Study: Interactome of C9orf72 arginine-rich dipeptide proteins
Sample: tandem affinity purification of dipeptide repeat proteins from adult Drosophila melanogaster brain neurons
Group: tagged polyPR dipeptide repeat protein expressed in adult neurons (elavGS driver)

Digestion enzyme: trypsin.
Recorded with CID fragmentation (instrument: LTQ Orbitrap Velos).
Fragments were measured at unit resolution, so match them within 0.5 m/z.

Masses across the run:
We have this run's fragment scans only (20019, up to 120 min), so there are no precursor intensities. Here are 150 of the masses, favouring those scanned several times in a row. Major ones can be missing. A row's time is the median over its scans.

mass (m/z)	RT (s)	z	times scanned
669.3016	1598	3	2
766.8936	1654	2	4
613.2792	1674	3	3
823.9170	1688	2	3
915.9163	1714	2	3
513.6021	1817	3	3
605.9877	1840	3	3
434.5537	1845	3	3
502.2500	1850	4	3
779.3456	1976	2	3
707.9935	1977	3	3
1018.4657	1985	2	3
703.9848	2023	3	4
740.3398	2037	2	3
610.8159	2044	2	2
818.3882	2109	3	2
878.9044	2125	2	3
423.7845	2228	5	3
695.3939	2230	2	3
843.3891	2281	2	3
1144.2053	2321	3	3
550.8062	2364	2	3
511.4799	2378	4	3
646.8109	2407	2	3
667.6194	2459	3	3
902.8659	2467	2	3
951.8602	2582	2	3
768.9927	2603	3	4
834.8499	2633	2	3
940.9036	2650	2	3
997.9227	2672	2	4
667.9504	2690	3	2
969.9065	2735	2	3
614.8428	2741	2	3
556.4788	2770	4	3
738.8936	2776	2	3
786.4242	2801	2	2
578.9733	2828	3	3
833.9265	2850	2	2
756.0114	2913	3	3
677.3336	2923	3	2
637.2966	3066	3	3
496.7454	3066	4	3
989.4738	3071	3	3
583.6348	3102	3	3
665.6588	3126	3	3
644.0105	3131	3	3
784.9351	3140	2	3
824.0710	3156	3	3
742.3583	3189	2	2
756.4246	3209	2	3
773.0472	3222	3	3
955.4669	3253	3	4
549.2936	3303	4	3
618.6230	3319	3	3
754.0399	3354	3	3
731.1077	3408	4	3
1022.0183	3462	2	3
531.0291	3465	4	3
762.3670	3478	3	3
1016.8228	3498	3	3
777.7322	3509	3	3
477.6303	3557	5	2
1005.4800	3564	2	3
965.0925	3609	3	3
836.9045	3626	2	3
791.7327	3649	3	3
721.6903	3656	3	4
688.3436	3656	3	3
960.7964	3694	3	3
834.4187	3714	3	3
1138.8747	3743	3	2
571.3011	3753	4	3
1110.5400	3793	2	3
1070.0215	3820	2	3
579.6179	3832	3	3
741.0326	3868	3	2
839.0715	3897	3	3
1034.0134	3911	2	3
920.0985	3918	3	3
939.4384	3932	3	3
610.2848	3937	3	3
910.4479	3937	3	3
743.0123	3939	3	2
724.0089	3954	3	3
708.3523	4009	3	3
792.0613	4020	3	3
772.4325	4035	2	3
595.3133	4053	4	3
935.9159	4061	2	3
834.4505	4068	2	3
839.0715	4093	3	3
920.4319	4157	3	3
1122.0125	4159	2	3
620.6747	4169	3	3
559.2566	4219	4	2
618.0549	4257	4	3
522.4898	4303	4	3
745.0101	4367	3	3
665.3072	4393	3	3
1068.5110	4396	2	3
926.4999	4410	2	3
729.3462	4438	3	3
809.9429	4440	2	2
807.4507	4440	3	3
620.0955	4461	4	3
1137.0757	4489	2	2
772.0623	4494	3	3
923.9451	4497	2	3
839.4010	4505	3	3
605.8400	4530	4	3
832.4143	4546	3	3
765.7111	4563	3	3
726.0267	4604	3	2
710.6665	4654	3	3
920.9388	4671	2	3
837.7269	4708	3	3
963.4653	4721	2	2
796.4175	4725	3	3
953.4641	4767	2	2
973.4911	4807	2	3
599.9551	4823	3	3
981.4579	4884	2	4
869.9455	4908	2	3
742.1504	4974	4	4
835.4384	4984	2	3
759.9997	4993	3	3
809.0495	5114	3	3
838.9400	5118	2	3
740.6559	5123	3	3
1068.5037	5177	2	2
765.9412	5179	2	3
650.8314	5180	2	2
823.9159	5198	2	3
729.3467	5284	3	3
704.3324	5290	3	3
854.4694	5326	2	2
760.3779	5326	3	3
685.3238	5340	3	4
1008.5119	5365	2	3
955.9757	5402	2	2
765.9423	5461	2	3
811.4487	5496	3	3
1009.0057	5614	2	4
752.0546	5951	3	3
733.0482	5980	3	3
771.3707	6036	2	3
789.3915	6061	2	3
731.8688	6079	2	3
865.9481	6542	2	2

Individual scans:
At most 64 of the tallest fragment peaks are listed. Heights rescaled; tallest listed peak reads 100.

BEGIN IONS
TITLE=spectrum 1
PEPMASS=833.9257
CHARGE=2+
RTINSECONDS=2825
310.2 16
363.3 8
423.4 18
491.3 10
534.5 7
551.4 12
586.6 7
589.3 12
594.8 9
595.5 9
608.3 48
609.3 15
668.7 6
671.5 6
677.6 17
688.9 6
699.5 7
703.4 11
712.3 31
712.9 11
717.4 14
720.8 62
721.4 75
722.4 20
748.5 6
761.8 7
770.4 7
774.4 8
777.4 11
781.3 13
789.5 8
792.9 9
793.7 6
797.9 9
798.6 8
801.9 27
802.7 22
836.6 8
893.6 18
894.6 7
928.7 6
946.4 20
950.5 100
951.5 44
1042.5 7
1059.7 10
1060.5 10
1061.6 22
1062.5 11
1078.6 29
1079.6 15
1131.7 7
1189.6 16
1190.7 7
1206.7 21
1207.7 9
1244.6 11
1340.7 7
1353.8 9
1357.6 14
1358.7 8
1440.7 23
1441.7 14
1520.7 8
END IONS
Assigned peaks: 310.2 = y2, 423.4 = y3, 551.4 = y4, 608.3 = y5, 721.4 = y6, 836.6 = y7, 893.6 = y8, 950.5 = y9, 1078.6 = y10, 1206.7 = y11, 1353.8 = y12, 677.6 = y12^2+, 1440.7 = y13, 720.8 = y13^2+, 777.4 = y14^2+, 589.3 = b5, 717.4 = b6, 774.4 = b7, 946.4 = b9, 1059.7 = b10, 1244.6 = b12, 1357.6 = b13, 1520.7 = b14, 534.5 = y4-17, 703.4 = y6-18, 1061.6 = y10-17, 1189.6 = y11-17, 699.5 = b6-18, 1042.5 = b10-17, 1340.7 = b13-17, 609.3 = y5 iso1, 722.4 = y6 iso1, 894.6 = y8 iso1, 951.5 = y9 iso1, 1062.5 = y10-17 iso1, 1079.6 = y10 iso1, 1190.7 = y11-17 iso1, 1207.7 = y11 iso1, 1358.7 = b13 iso1, 1441.7 = y13 iso1
What it could be:
1. IISM(ox)QQGGDLGQIYK, very strong, 99%
From: Arginine kinase 1 (Argk1, P48610)

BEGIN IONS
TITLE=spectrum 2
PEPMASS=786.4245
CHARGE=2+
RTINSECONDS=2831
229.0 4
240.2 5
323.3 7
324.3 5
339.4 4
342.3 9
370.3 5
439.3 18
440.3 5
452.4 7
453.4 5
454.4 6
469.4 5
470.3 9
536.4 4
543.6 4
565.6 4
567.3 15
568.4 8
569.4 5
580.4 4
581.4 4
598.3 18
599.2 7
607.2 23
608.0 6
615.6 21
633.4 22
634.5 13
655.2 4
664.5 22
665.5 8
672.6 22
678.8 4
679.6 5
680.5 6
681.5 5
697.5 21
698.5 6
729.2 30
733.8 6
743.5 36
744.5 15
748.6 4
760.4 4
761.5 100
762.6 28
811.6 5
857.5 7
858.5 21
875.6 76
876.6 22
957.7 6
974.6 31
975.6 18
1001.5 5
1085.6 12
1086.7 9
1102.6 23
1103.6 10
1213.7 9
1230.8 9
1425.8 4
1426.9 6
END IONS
Assigned peaks: 439.3 = y3, 567.3 = y4, 664.5 = y5, 761.5 = y6, 875.6 = y7, 974.6 = y8, 1102.6 = y9, 1230.8 = y10, 672.6 = y11^2+, 729.2 = y12^2+, 229.0 = b2, 342.3 = b3, 470.3 = b4, 598.3 = b5, 697.5 = b6, 811.6 = b7, 1425.8 = b12, 743.5 = y6-18, 857.5 = y7-18, 858.5 = y7-17, 957.7 = y8-17, 1085.6 = y9-17, 1213.7 = y10-17, 452.4 = b4-18, 580.4 = b5-18, 581.4 = b5-17, 679.6 = b6-18, 680.5 = b6-17, 440.3 = y3 iso1, 599.2 = b5 iso1, 665.5 = y5 iso1, 698.5 = b6 iso1, 762.6 = y6 iso1, 876.6 = y7 iso1, 975.6 = y8 iso1, 1086.7 = y9-17 iso1, 1103.6 = y9 iso1
What it could be:
1. DLLQQVNPPKYEK, very strong, 99%
From: RH59876p (Mhc-RB, B8A423)

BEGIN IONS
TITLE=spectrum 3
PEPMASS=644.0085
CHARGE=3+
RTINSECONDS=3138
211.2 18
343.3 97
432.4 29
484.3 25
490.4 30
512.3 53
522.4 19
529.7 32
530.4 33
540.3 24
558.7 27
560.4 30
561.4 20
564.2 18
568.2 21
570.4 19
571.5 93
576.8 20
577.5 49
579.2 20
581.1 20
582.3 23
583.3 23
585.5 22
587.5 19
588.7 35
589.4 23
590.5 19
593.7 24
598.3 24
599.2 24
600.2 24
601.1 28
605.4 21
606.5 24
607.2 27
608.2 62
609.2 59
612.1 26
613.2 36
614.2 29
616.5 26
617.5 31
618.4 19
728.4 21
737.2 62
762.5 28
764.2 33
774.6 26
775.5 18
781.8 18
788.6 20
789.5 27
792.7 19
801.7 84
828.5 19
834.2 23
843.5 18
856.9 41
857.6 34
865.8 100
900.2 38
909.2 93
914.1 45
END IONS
Assigned peaks: 432.4 = y3, 560.4 = y4, 774.6 = y6, 558.7 = y9^2+, 737.2 = y12^2+, 801.7 = y13^2+, 865.8 = y14^2+, 577.5 = y14^3+, 909.2 = y15^2+, 606.5 = y15^3+, 579.2 = b10^2+
What it could be:
1. LSQENIELTKDVQD(cam)LK, moderate, 65%
From: Paramyosin, long form (Prm, P35415), if the peptide is right

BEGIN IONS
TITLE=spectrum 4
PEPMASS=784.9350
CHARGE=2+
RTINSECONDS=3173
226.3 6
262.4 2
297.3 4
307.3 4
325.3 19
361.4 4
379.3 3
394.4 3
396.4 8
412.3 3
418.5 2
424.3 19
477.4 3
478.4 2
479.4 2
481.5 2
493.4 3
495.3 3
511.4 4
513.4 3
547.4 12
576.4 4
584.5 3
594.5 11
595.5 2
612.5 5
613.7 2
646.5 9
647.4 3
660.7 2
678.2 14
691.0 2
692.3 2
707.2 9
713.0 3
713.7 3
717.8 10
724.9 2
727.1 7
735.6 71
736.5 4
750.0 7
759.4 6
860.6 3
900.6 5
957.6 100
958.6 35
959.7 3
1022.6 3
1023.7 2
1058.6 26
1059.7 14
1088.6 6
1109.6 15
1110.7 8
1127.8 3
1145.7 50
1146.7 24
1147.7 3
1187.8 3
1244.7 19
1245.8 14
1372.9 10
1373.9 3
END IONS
Assigned peaks: 361.4 = y3, 547.4 = y4, 646.5 = y5, 759.4 = y6, 860.6 = y7, 957.6 = y8, 1058.6 = y9, 1145.7 = y10, 1244.7 = y11, 1372.9 = y12, 735.6 = y13^2+, 325.3 = b3, 424.3 = b4, 511.4 = b5, 612.5 = b6, 1022.6 = b10, 678.2 = y12-18^2+, 307.3 = b3-18, 493.4 = b5-18, 594.5 = b6-18, 297.3 = a3, 396.4 = a4, 584.5 = a6, 595.5 = b6-18 iso1, 647.4 = y5 iso1, 958.6 = y8 iso1, 1023.7 = b10 iso1, 1059.7 = y9 iso1, 1146.7 = y10 iso1, 1245.8 = y11 iso1, 1373.9 = y12 iso1
What it could be:
1. VPQVSTPTLVE(cam)VSR, moderate, 70%
From: Albumin (ALB, P02769, Bos taurus), a common contaminant, if the peptide is right

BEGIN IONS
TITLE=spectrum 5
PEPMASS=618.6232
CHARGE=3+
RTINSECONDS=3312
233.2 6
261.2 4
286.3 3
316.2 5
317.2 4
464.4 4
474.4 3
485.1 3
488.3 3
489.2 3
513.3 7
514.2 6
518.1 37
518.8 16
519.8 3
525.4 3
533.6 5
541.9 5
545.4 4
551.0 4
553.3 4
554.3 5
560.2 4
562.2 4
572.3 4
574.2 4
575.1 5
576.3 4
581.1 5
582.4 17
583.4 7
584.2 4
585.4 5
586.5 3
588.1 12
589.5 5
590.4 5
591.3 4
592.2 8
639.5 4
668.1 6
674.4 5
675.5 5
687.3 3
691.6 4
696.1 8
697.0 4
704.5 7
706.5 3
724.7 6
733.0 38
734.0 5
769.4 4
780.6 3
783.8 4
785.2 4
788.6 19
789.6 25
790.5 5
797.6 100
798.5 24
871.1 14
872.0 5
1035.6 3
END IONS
Assigned peaks: 592.2 = y5, 525.4 = y9^2+, 797.6 = y14^2+, 871.1 = y15^2+, 261.2 = b2, 788.6 = y14-18^2+, 233.2 = a2, 733.0 = y13^2+ or b13^2+
What it could be:
1. LFEGGWDEISKDSNEK, very strong, 99%
From: Troponin T, skeletal muscle (up, P19351)

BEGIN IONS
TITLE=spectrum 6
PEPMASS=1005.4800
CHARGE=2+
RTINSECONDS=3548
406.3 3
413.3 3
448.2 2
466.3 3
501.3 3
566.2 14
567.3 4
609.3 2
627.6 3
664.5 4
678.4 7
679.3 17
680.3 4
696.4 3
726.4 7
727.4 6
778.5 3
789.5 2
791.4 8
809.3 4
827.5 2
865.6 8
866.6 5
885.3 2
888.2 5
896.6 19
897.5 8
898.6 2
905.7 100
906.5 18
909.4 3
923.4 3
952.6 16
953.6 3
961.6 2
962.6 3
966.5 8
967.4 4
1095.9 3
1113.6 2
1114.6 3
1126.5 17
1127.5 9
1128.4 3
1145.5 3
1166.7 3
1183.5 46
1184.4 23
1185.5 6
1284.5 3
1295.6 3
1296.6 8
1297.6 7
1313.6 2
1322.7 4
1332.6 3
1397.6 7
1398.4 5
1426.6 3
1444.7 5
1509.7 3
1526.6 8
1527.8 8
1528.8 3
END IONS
Assigned peaks: 406.3 = y3, 566.2 = y4, 679.3 = y5, 778.5 = y6, 865.6 = y7, 966.5 = y8, 1126.5 = y9, 1183.5 = y10, 1296.6 = y11, 1397.6 = y12, 1526.6 = y13, 905.7 = y16^2+, 827.5 = b8, 1145.5 = b11, 1444.7 = b14, 1509.7 = y13-17, 896.6 = y16-18^2+, 466.3 = b5-18, 696.4 = b7-18, 809.3 = b8-18, 1313.6 = b13-18, 1426.6 = b14-18, 567.3 = y4 iso1, 680.3 = y5 iso1, 967.4 = y8 iso1, 1127.5 = y9 iso1, 1184.4 = y10 iso1, 1297.6 = y11 iso1, 1398.4 = y12 iso1, 1527.8 = y13 iso1
What it could be:
1. SLPSVETLGC(cam)TSVIC(cam)SD(cam)K, moderate, 70%
From: Calcium-transporting ATPase sarcoplasmic/endoplasmic reticulum type (SERCA, P22700), if the peptide is right

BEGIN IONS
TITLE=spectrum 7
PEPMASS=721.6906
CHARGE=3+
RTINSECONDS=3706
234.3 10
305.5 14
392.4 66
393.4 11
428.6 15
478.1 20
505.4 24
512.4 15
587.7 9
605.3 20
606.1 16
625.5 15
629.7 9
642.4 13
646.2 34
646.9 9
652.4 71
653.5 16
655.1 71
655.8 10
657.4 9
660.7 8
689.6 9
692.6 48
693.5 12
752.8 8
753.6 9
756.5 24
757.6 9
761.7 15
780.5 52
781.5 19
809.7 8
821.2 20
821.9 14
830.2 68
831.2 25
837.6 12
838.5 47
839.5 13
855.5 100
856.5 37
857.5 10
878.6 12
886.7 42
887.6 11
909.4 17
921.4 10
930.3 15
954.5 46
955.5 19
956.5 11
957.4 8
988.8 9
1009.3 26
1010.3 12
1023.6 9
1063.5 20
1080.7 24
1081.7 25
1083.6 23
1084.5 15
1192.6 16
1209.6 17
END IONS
Assigned peaks: 234.3 = y2, 392.4 = y4, 505.4 = y5, 652.4 = y6, 780.5 = y7, 909.4 = y8, 1023.6 = y9, 1080.7 = y10, 1209.6 = y11, 605.3 = y11^2+, 655.1 = y12^2+, 761.7 = y14^2+, 642.4 = b6, 756.5 = b7, 855.5 = b8, 954.5 = b9, 1083.6 = b10, 692.6 = b13^2+, 830.2 = b15^2+, 886.7 = b16^2+, 930.3 = b17^2+, 1009.3 = b19^2+, 1192.6 = y11-17, 837.6 = b8-18, 838.5 = b8-17, 393.4 = y4 iso1, 653.5 = y6 iso1, 757.6 = b7 iso1, 781.5 = y7 iso1, 839.5 = b8-17 iso1, 856.5 = b8 iso1, 955.5 = b9 iso1, 1084.5 = b10 iso1
What it could be:
1. LGEDNINVVEGNEQFISASK, very strong, 99%
From: Serine protease 1 (PRSS1, P00760, Bos taurus), a common contaminant

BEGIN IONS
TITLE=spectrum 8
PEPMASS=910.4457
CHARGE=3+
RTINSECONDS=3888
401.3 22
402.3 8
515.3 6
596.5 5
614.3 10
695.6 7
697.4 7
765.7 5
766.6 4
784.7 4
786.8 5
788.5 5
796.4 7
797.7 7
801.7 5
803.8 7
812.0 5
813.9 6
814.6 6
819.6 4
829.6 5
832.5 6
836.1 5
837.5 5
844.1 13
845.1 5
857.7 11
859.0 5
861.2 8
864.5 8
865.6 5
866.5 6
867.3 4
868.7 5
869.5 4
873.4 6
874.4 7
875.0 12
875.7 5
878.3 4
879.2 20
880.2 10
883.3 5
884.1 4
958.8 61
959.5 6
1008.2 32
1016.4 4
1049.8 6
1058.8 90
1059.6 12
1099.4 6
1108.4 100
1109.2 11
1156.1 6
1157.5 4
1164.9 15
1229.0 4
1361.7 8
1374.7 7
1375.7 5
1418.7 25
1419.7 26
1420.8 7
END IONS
Assigned peaks: 695.6 = y5, 832.5 = y6, 844.1 = y14^2+, 958.8 = y16^2+, 1008.2 = y17^2+, 1058.8 = y18^2+, 1108.4 = y19^2+, 1164.9 = y20^2+, 1229.0 = y21^2+, 614.3 = b6, 401.3 = y3-18, 596.5 = b6-18, 697.4 = b7-18, 796.4 = b8-18
What it could be:
1. SGEQIVTVTQNEAGLEQIHYLEDR, strong, 90%
From: Titin (sls, Q9I7U4)

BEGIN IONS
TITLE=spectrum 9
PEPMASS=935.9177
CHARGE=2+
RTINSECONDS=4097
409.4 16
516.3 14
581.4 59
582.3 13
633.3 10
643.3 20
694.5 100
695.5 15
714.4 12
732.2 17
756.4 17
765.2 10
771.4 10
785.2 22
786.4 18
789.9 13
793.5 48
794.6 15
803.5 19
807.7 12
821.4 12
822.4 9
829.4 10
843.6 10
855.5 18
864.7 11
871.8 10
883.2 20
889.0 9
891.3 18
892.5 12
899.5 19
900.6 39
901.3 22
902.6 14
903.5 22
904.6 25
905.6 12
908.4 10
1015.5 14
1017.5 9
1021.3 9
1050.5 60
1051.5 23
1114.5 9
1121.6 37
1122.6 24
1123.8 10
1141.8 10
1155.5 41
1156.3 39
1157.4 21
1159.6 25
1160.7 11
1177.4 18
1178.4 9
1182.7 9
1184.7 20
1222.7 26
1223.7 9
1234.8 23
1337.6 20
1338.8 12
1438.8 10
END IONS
Assigned peaks: 409.4 = y3, 581.4 = y4, 694.5 = y5, 793.5 = y6, 1050.5 = y8, 1121.6 = y9, 1222.7 = y10, 1337.6 = y11, 1438.8 = y12, 821.4 = b8, 1177.4 = b11, 903.5 = y7-18, 516.3 = b5-18, 1159.6 = b11-18, 582.3 = y4 iso1, 695.5 = y5 iso1, 794.6 = y6 iso1, 1051.5 = y8 iso1, 1122.6 = y9 iso1, 1160.7 = b11-18 iso1, 1178.4 = b11 iso1, 1223.7 = y10 iso1, 1338.8 = y11 iso1
What it could be:
1. ESTDTDTAEQVID(cam)SFR, moderate, 80%
From: Alpha-actinin, sarcomeric (Actn, P18091), if the peptide is right

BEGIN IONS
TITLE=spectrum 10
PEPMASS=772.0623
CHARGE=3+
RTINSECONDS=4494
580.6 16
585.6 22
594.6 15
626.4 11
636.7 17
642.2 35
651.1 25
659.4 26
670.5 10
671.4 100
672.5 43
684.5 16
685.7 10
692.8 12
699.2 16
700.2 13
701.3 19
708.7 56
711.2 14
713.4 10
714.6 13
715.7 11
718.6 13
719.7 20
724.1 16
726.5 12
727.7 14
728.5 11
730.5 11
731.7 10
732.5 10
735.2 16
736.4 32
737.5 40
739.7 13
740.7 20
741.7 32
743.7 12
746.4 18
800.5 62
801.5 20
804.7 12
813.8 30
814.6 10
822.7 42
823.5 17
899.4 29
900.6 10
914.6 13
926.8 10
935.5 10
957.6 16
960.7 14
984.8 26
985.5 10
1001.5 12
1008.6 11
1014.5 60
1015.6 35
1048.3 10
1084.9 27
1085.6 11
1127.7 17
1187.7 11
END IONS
Assigned peaks: 671.4 = y6, 1014.5 = y9, 1127.7 = y10, 914.6 = b8, 1001.5 = b9, 1187.7 = b10, 594.6 = b10^2+, 651.1 = b11^2+, 708.7 = b12^2+, 822.7 = b14^2+, 984.8 = b17^2+, 1084.9 = b19^2+, 800.5 = y7 or b7, 672.5 = y6 iso1, 1015.6 = y9 iso1
What it could be:
1. TTLVHTFNSWLDVEPQVAEK, strong, 90%
From: a variant or close relative of Alcohol dehydrogenase (Adh, P00334)

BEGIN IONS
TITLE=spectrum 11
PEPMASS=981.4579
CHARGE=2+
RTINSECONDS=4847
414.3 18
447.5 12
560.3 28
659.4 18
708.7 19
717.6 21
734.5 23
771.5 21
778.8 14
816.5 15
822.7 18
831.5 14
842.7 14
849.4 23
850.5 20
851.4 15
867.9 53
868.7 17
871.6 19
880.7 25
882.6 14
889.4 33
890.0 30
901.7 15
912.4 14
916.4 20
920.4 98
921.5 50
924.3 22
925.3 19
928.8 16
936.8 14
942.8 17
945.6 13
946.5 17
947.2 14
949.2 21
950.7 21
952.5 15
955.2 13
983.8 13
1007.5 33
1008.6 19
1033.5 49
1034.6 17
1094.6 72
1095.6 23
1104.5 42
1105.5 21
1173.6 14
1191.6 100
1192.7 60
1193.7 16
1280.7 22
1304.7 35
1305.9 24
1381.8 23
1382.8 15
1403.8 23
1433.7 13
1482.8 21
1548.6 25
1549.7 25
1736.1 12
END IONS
Assigned peaks: 734.5 = y6, 849.4 = y7, 920.4 = y8, 1033.5 = y9, 1104.5 = y10, 1191.6 = y11, 1304.7 = y12, 1433.7 = y13, 717.6 = y13^2+, 1548.6 = y14, 867.9 = y15^2+, 414.3 = b3, 771.5 = b6, 822.7 = b14^2+, 1173.6 = y11-18, 912.4 = b8-17, 921.5 = y8 iso1, 1034.6 = y9 iso1, 1105.5 = y10 iso1, 1192.7 = y11 iso1, 1305.9 = y12 iso1, 1549.7 = y14 iso1
What it could be:
1. NLWDEISAIADD(cam)DKDGK, very weak, 35%
2. NLWDEISAIADDD(cam)KDGK, very weak, 25%
3. NLWDEISAIADDDKD(cam)GK, very weak, 5%
4. NLWDEISAIAD(cam)DDKDGK, very weak, 5%
These differ only in where the modification sits.
From: GH15296p (Scp1, Q8MSI2), if the peptide is right

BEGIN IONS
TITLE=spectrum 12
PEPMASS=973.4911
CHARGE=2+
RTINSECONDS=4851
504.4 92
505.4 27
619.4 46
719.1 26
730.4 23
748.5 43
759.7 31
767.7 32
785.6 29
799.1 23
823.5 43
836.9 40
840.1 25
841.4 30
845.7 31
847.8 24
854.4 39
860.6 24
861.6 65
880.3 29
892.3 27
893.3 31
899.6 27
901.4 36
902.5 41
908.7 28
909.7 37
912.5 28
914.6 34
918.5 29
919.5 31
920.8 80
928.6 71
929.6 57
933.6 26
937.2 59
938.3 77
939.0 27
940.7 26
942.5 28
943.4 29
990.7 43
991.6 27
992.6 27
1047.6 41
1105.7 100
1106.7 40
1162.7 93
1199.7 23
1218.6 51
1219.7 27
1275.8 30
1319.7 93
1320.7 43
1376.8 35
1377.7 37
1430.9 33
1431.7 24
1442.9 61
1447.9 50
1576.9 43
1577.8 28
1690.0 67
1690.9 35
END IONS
Assigned peaks: 504.4 = y4, 619.4 = y5, 748.5 = y6, 861.6 = y7, 990.7 = y8, 1105.7 = y9, 1218.6 = y10, 1319.7 = y11, 1447.9 = y12, 1576.9 = y13, 1690.0 = y14, 845.7 = y14^2+, 909.7 = y15^2+, 1442.9 = b12, 730.4 = y6-18, 505.4 = y4 iso1, 991.6 = y8 iso1, 1106.7 = y9 iso1, 1219.7 = y10 iso1, 1320.7 = y11 iso1, 1577.8 = y13 iso1, 1690.9 = y14 iso1
What it could be:
1. (cam)-AKLEQTLDELEDSLER, strong, 85%
From: Myosin heavy chain, muscle (Mhc, P05661)

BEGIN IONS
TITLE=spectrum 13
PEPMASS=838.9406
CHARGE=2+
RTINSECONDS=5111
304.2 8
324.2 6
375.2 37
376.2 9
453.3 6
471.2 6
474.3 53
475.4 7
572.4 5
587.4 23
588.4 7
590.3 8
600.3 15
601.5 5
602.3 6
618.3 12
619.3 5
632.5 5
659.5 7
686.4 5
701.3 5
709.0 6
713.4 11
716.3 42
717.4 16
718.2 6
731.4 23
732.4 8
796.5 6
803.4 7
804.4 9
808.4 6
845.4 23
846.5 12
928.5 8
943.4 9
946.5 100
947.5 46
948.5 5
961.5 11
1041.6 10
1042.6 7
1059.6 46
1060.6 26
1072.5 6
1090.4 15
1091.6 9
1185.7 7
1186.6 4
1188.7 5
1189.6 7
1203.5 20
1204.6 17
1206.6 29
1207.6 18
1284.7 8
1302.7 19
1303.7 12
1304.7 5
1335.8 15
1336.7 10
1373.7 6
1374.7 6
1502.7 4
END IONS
Assigned peaks: 304.2 = y2, 375.2 = y3, 474.3 = y4, 587.4 = y5, 716.3 = y6, 845.4 = y7, 946.5 = y8, 1059.6 = y9, 1206.6 = y10, 1335.8 = y11, 471.2 = b4, 618.3 = b5, 731.4 = b6, 961.5 = b8, 1090.4 = b9, 1203.5 = b10, 1302.7 = b11, 1373.7 = b12, 1502.7 = b13, 928.5 = y8-18, 1041.6 = y9-18, 1188.7 = y10-18, 1189.6 = y10-17, 709.0 = y12-18^2+, 324.2 = b3-18, 453.3 = b4-18, 600.3 = b5-18, 713.4 = b6-18, 943.4 = b8-18, 1072.5 = b9-18, 1185.7 = b10-18, 1284.7 = b11-18, 590.3 = a5, 804.4 = a7, 376.2 = y3 iso1, 475.4 = y4 iso1, 588.4 = y5 iso1, 601.5 = b5-18 iso1, 619.3 = b5 iso1, 717.4 = y6 iso1, 732.4 = b6 iso1, 846.5 = y7 iso1, 947.5 = y8 iso1, 1060.6 = y9 iso1, 1091.6 = b9 iso1, 1186.6 = b10-18 iso1, 1204.6 = b10 iso1, 1207.6 = y10 iso1, 1303.7 = b11 iso1, 1336.7 = y11 iso1, 1374.7 = b12 iso1
What it could be:
1. ELVEFLTEEIVAER, very strong, 99%
From: CG6459 protein (CG6459, A0APE4)

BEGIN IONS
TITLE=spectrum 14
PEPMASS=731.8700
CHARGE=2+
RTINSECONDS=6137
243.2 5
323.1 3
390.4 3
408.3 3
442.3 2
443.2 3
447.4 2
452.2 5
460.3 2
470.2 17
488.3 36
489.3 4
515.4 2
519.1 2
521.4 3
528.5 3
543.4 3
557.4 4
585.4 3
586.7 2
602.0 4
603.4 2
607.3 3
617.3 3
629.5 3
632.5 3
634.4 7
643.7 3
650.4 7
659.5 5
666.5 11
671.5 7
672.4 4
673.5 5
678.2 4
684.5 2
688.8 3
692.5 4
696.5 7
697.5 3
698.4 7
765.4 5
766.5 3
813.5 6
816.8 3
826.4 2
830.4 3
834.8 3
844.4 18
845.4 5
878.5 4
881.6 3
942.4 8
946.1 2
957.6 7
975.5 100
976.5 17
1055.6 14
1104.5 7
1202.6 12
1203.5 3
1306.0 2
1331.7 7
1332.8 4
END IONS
Assigned peaks: 408.3 = y3, 521.4 = y4, 650.4 = y5, 765.4 = y6, 878.5 = y7, 975.5 = y8, 1104.5 = y9, 488.3 = b5, 585.4 = b6, 698.4 = b7, 813.5 = b8, 942.4 = b9, 1055.6 = b10, 1202.6 = b11, 1331.7 = b12, 243.2 = y2-18, 957.6 = y8-18, 470.2 = b5-18, 460.3 = a5, 557.4 = a6, 489.3 = b5 iso1, 766.5 = y6 iso1, 976.5 = y8 iso1, 1203.5 = b11 iso1, 1332.8 = b12 iso1
What it could be:
1. ASSLEPLDELFEL, very strong, 99%
From: a variant or close relative of Mf5 protein (Mf, Q9VFC7)

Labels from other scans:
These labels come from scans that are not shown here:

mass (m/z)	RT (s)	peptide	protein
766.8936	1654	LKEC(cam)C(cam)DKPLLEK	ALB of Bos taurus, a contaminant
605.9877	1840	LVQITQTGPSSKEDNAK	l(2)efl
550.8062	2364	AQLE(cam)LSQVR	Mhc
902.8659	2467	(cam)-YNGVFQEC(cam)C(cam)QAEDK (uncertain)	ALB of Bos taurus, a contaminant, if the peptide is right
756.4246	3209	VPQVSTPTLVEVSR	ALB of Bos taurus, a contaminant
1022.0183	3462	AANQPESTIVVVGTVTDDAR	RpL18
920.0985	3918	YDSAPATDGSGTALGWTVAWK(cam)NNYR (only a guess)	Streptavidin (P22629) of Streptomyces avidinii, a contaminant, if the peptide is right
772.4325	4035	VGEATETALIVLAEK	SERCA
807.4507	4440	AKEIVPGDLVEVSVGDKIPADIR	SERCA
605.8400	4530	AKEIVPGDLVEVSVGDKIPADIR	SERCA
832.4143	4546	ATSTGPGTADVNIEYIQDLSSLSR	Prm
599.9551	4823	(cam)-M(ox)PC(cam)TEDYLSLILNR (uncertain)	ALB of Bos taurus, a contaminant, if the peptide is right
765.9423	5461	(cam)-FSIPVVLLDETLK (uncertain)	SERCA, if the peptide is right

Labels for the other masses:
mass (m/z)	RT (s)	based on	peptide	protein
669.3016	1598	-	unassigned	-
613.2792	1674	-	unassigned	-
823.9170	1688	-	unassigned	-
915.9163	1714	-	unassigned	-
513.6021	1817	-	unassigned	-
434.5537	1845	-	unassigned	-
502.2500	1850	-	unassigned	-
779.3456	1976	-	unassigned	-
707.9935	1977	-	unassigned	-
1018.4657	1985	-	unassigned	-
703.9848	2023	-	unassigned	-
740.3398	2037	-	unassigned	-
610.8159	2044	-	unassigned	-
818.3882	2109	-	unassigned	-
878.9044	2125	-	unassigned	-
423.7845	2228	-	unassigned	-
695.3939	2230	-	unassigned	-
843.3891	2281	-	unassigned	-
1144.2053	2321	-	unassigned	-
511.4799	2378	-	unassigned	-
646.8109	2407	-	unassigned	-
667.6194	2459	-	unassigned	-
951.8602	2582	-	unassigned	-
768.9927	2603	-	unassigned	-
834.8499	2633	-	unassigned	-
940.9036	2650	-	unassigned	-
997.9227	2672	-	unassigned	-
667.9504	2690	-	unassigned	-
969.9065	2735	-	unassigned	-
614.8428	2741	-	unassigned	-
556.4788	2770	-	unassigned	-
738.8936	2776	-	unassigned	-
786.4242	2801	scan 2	DLLQQVNPPKYEK	Mhc-RB
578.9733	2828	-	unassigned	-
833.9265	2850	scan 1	IISM(ox)QQGGDLGQIYK	Argk1
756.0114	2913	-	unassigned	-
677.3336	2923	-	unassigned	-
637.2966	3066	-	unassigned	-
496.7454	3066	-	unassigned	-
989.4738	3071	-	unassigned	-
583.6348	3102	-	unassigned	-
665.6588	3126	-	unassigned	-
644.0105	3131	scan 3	LSQENIELTKDVQD(cam)LK (uncertain)	Prm, if the peptide is right
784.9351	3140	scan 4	VPQVSTPTLVE(cam)VSR (uncertain)	ALB of Bos taurus, a contaminant, if the peptide is right
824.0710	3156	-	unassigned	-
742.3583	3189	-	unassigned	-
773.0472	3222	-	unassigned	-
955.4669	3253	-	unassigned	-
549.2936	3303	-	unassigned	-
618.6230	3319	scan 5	LFEGGWDEISKDSNEK	up
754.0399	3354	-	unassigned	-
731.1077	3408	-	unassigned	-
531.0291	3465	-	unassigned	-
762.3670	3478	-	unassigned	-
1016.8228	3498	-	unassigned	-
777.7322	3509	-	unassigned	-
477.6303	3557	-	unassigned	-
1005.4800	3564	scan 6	SLPSVETLGC(cam)TSVIC(cam)SD(cam)K (uncertain)	SERCA, if the peptide is right
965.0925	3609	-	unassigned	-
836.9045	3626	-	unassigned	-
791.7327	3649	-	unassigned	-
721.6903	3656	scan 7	LGEDNINVVEGNEQFISASK	PRSS1 of Bos taurus, a contaminant
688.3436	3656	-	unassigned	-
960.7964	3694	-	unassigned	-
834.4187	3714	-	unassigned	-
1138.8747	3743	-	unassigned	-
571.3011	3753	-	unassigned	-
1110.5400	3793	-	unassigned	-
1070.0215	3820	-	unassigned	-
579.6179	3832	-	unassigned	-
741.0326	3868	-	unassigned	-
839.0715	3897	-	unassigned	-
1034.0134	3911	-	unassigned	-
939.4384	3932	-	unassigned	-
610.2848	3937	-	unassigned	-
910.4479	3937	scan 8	SGEQIVTVTQNEAGLEQIHYLEDR	sls
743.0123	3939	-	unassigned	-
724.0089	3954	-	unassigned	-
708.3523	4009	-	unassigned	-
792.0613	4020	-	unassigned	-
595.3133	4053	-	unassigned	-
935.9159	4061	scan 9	ESTDTDTAEQVID(cam)SFR (uncertain)	Actn, if the peptide is right
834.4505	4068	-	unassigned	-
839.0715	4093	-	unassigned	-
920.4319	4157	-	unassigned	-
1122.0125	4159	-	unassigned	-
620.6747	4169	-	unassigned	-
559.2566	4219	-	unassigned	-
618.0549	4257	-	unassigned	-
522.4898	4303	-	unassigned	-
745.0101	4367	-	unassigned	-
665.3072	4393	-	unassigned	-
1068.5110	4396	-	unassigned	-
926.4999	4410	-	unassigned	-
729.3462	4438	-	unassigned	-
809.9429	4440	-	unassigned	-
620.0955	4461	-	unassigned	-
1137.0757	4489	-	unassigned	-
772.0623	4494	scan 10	TTLVHTFNSWLDVEPQVAEK	a variant or close relative of Adh
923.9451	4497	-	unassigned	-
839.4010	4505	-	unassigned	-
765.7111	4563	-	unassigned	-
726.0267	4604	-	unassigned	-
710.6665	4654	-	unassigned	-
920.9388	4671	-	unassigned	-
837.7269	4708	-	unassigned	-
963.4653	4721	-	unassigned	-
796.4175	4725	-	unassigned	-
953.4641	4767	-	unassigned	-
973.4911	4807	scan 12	(cam)-AKLEQTLDELEDSLER	Mhc
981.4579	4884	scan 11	NLWDEISAIADD(cam)DKDGK (only a guess)	Scp1, if the peptide is right
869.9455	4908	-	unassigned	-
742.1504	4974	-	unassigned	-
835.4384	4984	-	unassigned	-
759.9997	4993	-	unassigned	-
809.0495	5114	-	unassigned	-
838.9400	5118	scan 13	ELVEFLTEEIVAER	CG6459 protein (A0APE4)
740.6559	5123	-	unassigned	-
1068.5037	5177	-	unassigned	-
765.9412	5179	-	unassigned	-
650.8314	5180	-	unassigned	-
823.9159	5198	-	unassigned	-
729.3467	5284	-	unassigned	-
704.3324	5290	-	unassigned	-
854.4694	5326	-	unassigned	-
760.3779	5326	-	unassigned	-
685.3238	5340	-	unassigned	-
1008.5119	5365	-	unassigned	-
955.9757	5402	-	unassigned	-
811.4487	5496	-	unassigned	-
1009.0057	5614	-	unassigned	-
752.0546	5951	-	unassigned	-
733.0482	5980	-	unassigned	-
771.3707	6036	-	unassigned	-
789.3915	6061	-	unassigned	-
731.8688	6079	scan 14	ASSLEPLDELFEL	a variant or close relative of Mf5 protein (Q9VFC7)
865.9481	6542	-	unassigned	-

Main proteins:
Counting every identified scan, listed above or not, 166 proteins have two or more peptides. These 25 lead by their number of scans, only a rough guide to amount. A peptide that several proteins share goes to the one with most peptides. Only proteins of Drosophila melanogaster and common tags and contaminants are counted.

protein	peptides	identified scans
Streptavidin (P22629, Streptomyces avidinii), a common contaminant	28	598
Myosin heavy chain, muscle (Mhc, P05661)	137	502
Albumin (ALB, P02769, Bos taurus), a common contaminant	50	279
Calcium-transporting ATPase sarcoplasmic/endoplasmic reticulum type (SERCA, P22700)	36	116
Paramyosin, long form (Prm, P35415)	40	90
Pyruvate carboxylase (Pcb, Q0E9E2)	35	70
Actin, larval muscle (Act79B, P02574)	22	70
Bent, isoform F (bt, D1YSG0)	58	67
Serine protease 1 (PRSS1, P00760, Bos taurus), a common contaminant	11	59
Tropomyosin-2 (Tm2, P09491)	18	55
Tropomyosin-1, isoforms 33/34 (Tm1, P49455)	13	41
Titin (sls, Q9I7U4)	36	40
Arginine kinase 1 (Argk1, P48610)	21	40
Mf5 protein (Mf, Q9VFC7)	14	39
ATP synthase subunit alpha, mitochondrial (blw, P35381)	18	36
Myosin regulatory light chain 2 (Mlc2, P18432)	11	35
Troponin T, skeletal muscle (up, P19351)	15	29
Acetyl-CoA carboxylase, isoform A (Acc, A1Z784)	18	28
GH15296p (Scp1, Q8MSI2)	11	28
Alcohol dehydrogenase (Adh, P00334)	11	27
Alpha-actinin, sarcomeric (Actn, P18091)	19	26
PDZ and LIM domain protein Zasp (Zasp52, A1ZA47)	18	25
Keratin, type II cytoskeletal 1 (KRT1, P04264, Homo sapiens), a common contaminant	13	25
AT02348p (UQCR-C2, Q9VV75)	13	25
ATP synthase subunit beta, mitochondrial (ATPsynbeta, Q05825)	16	24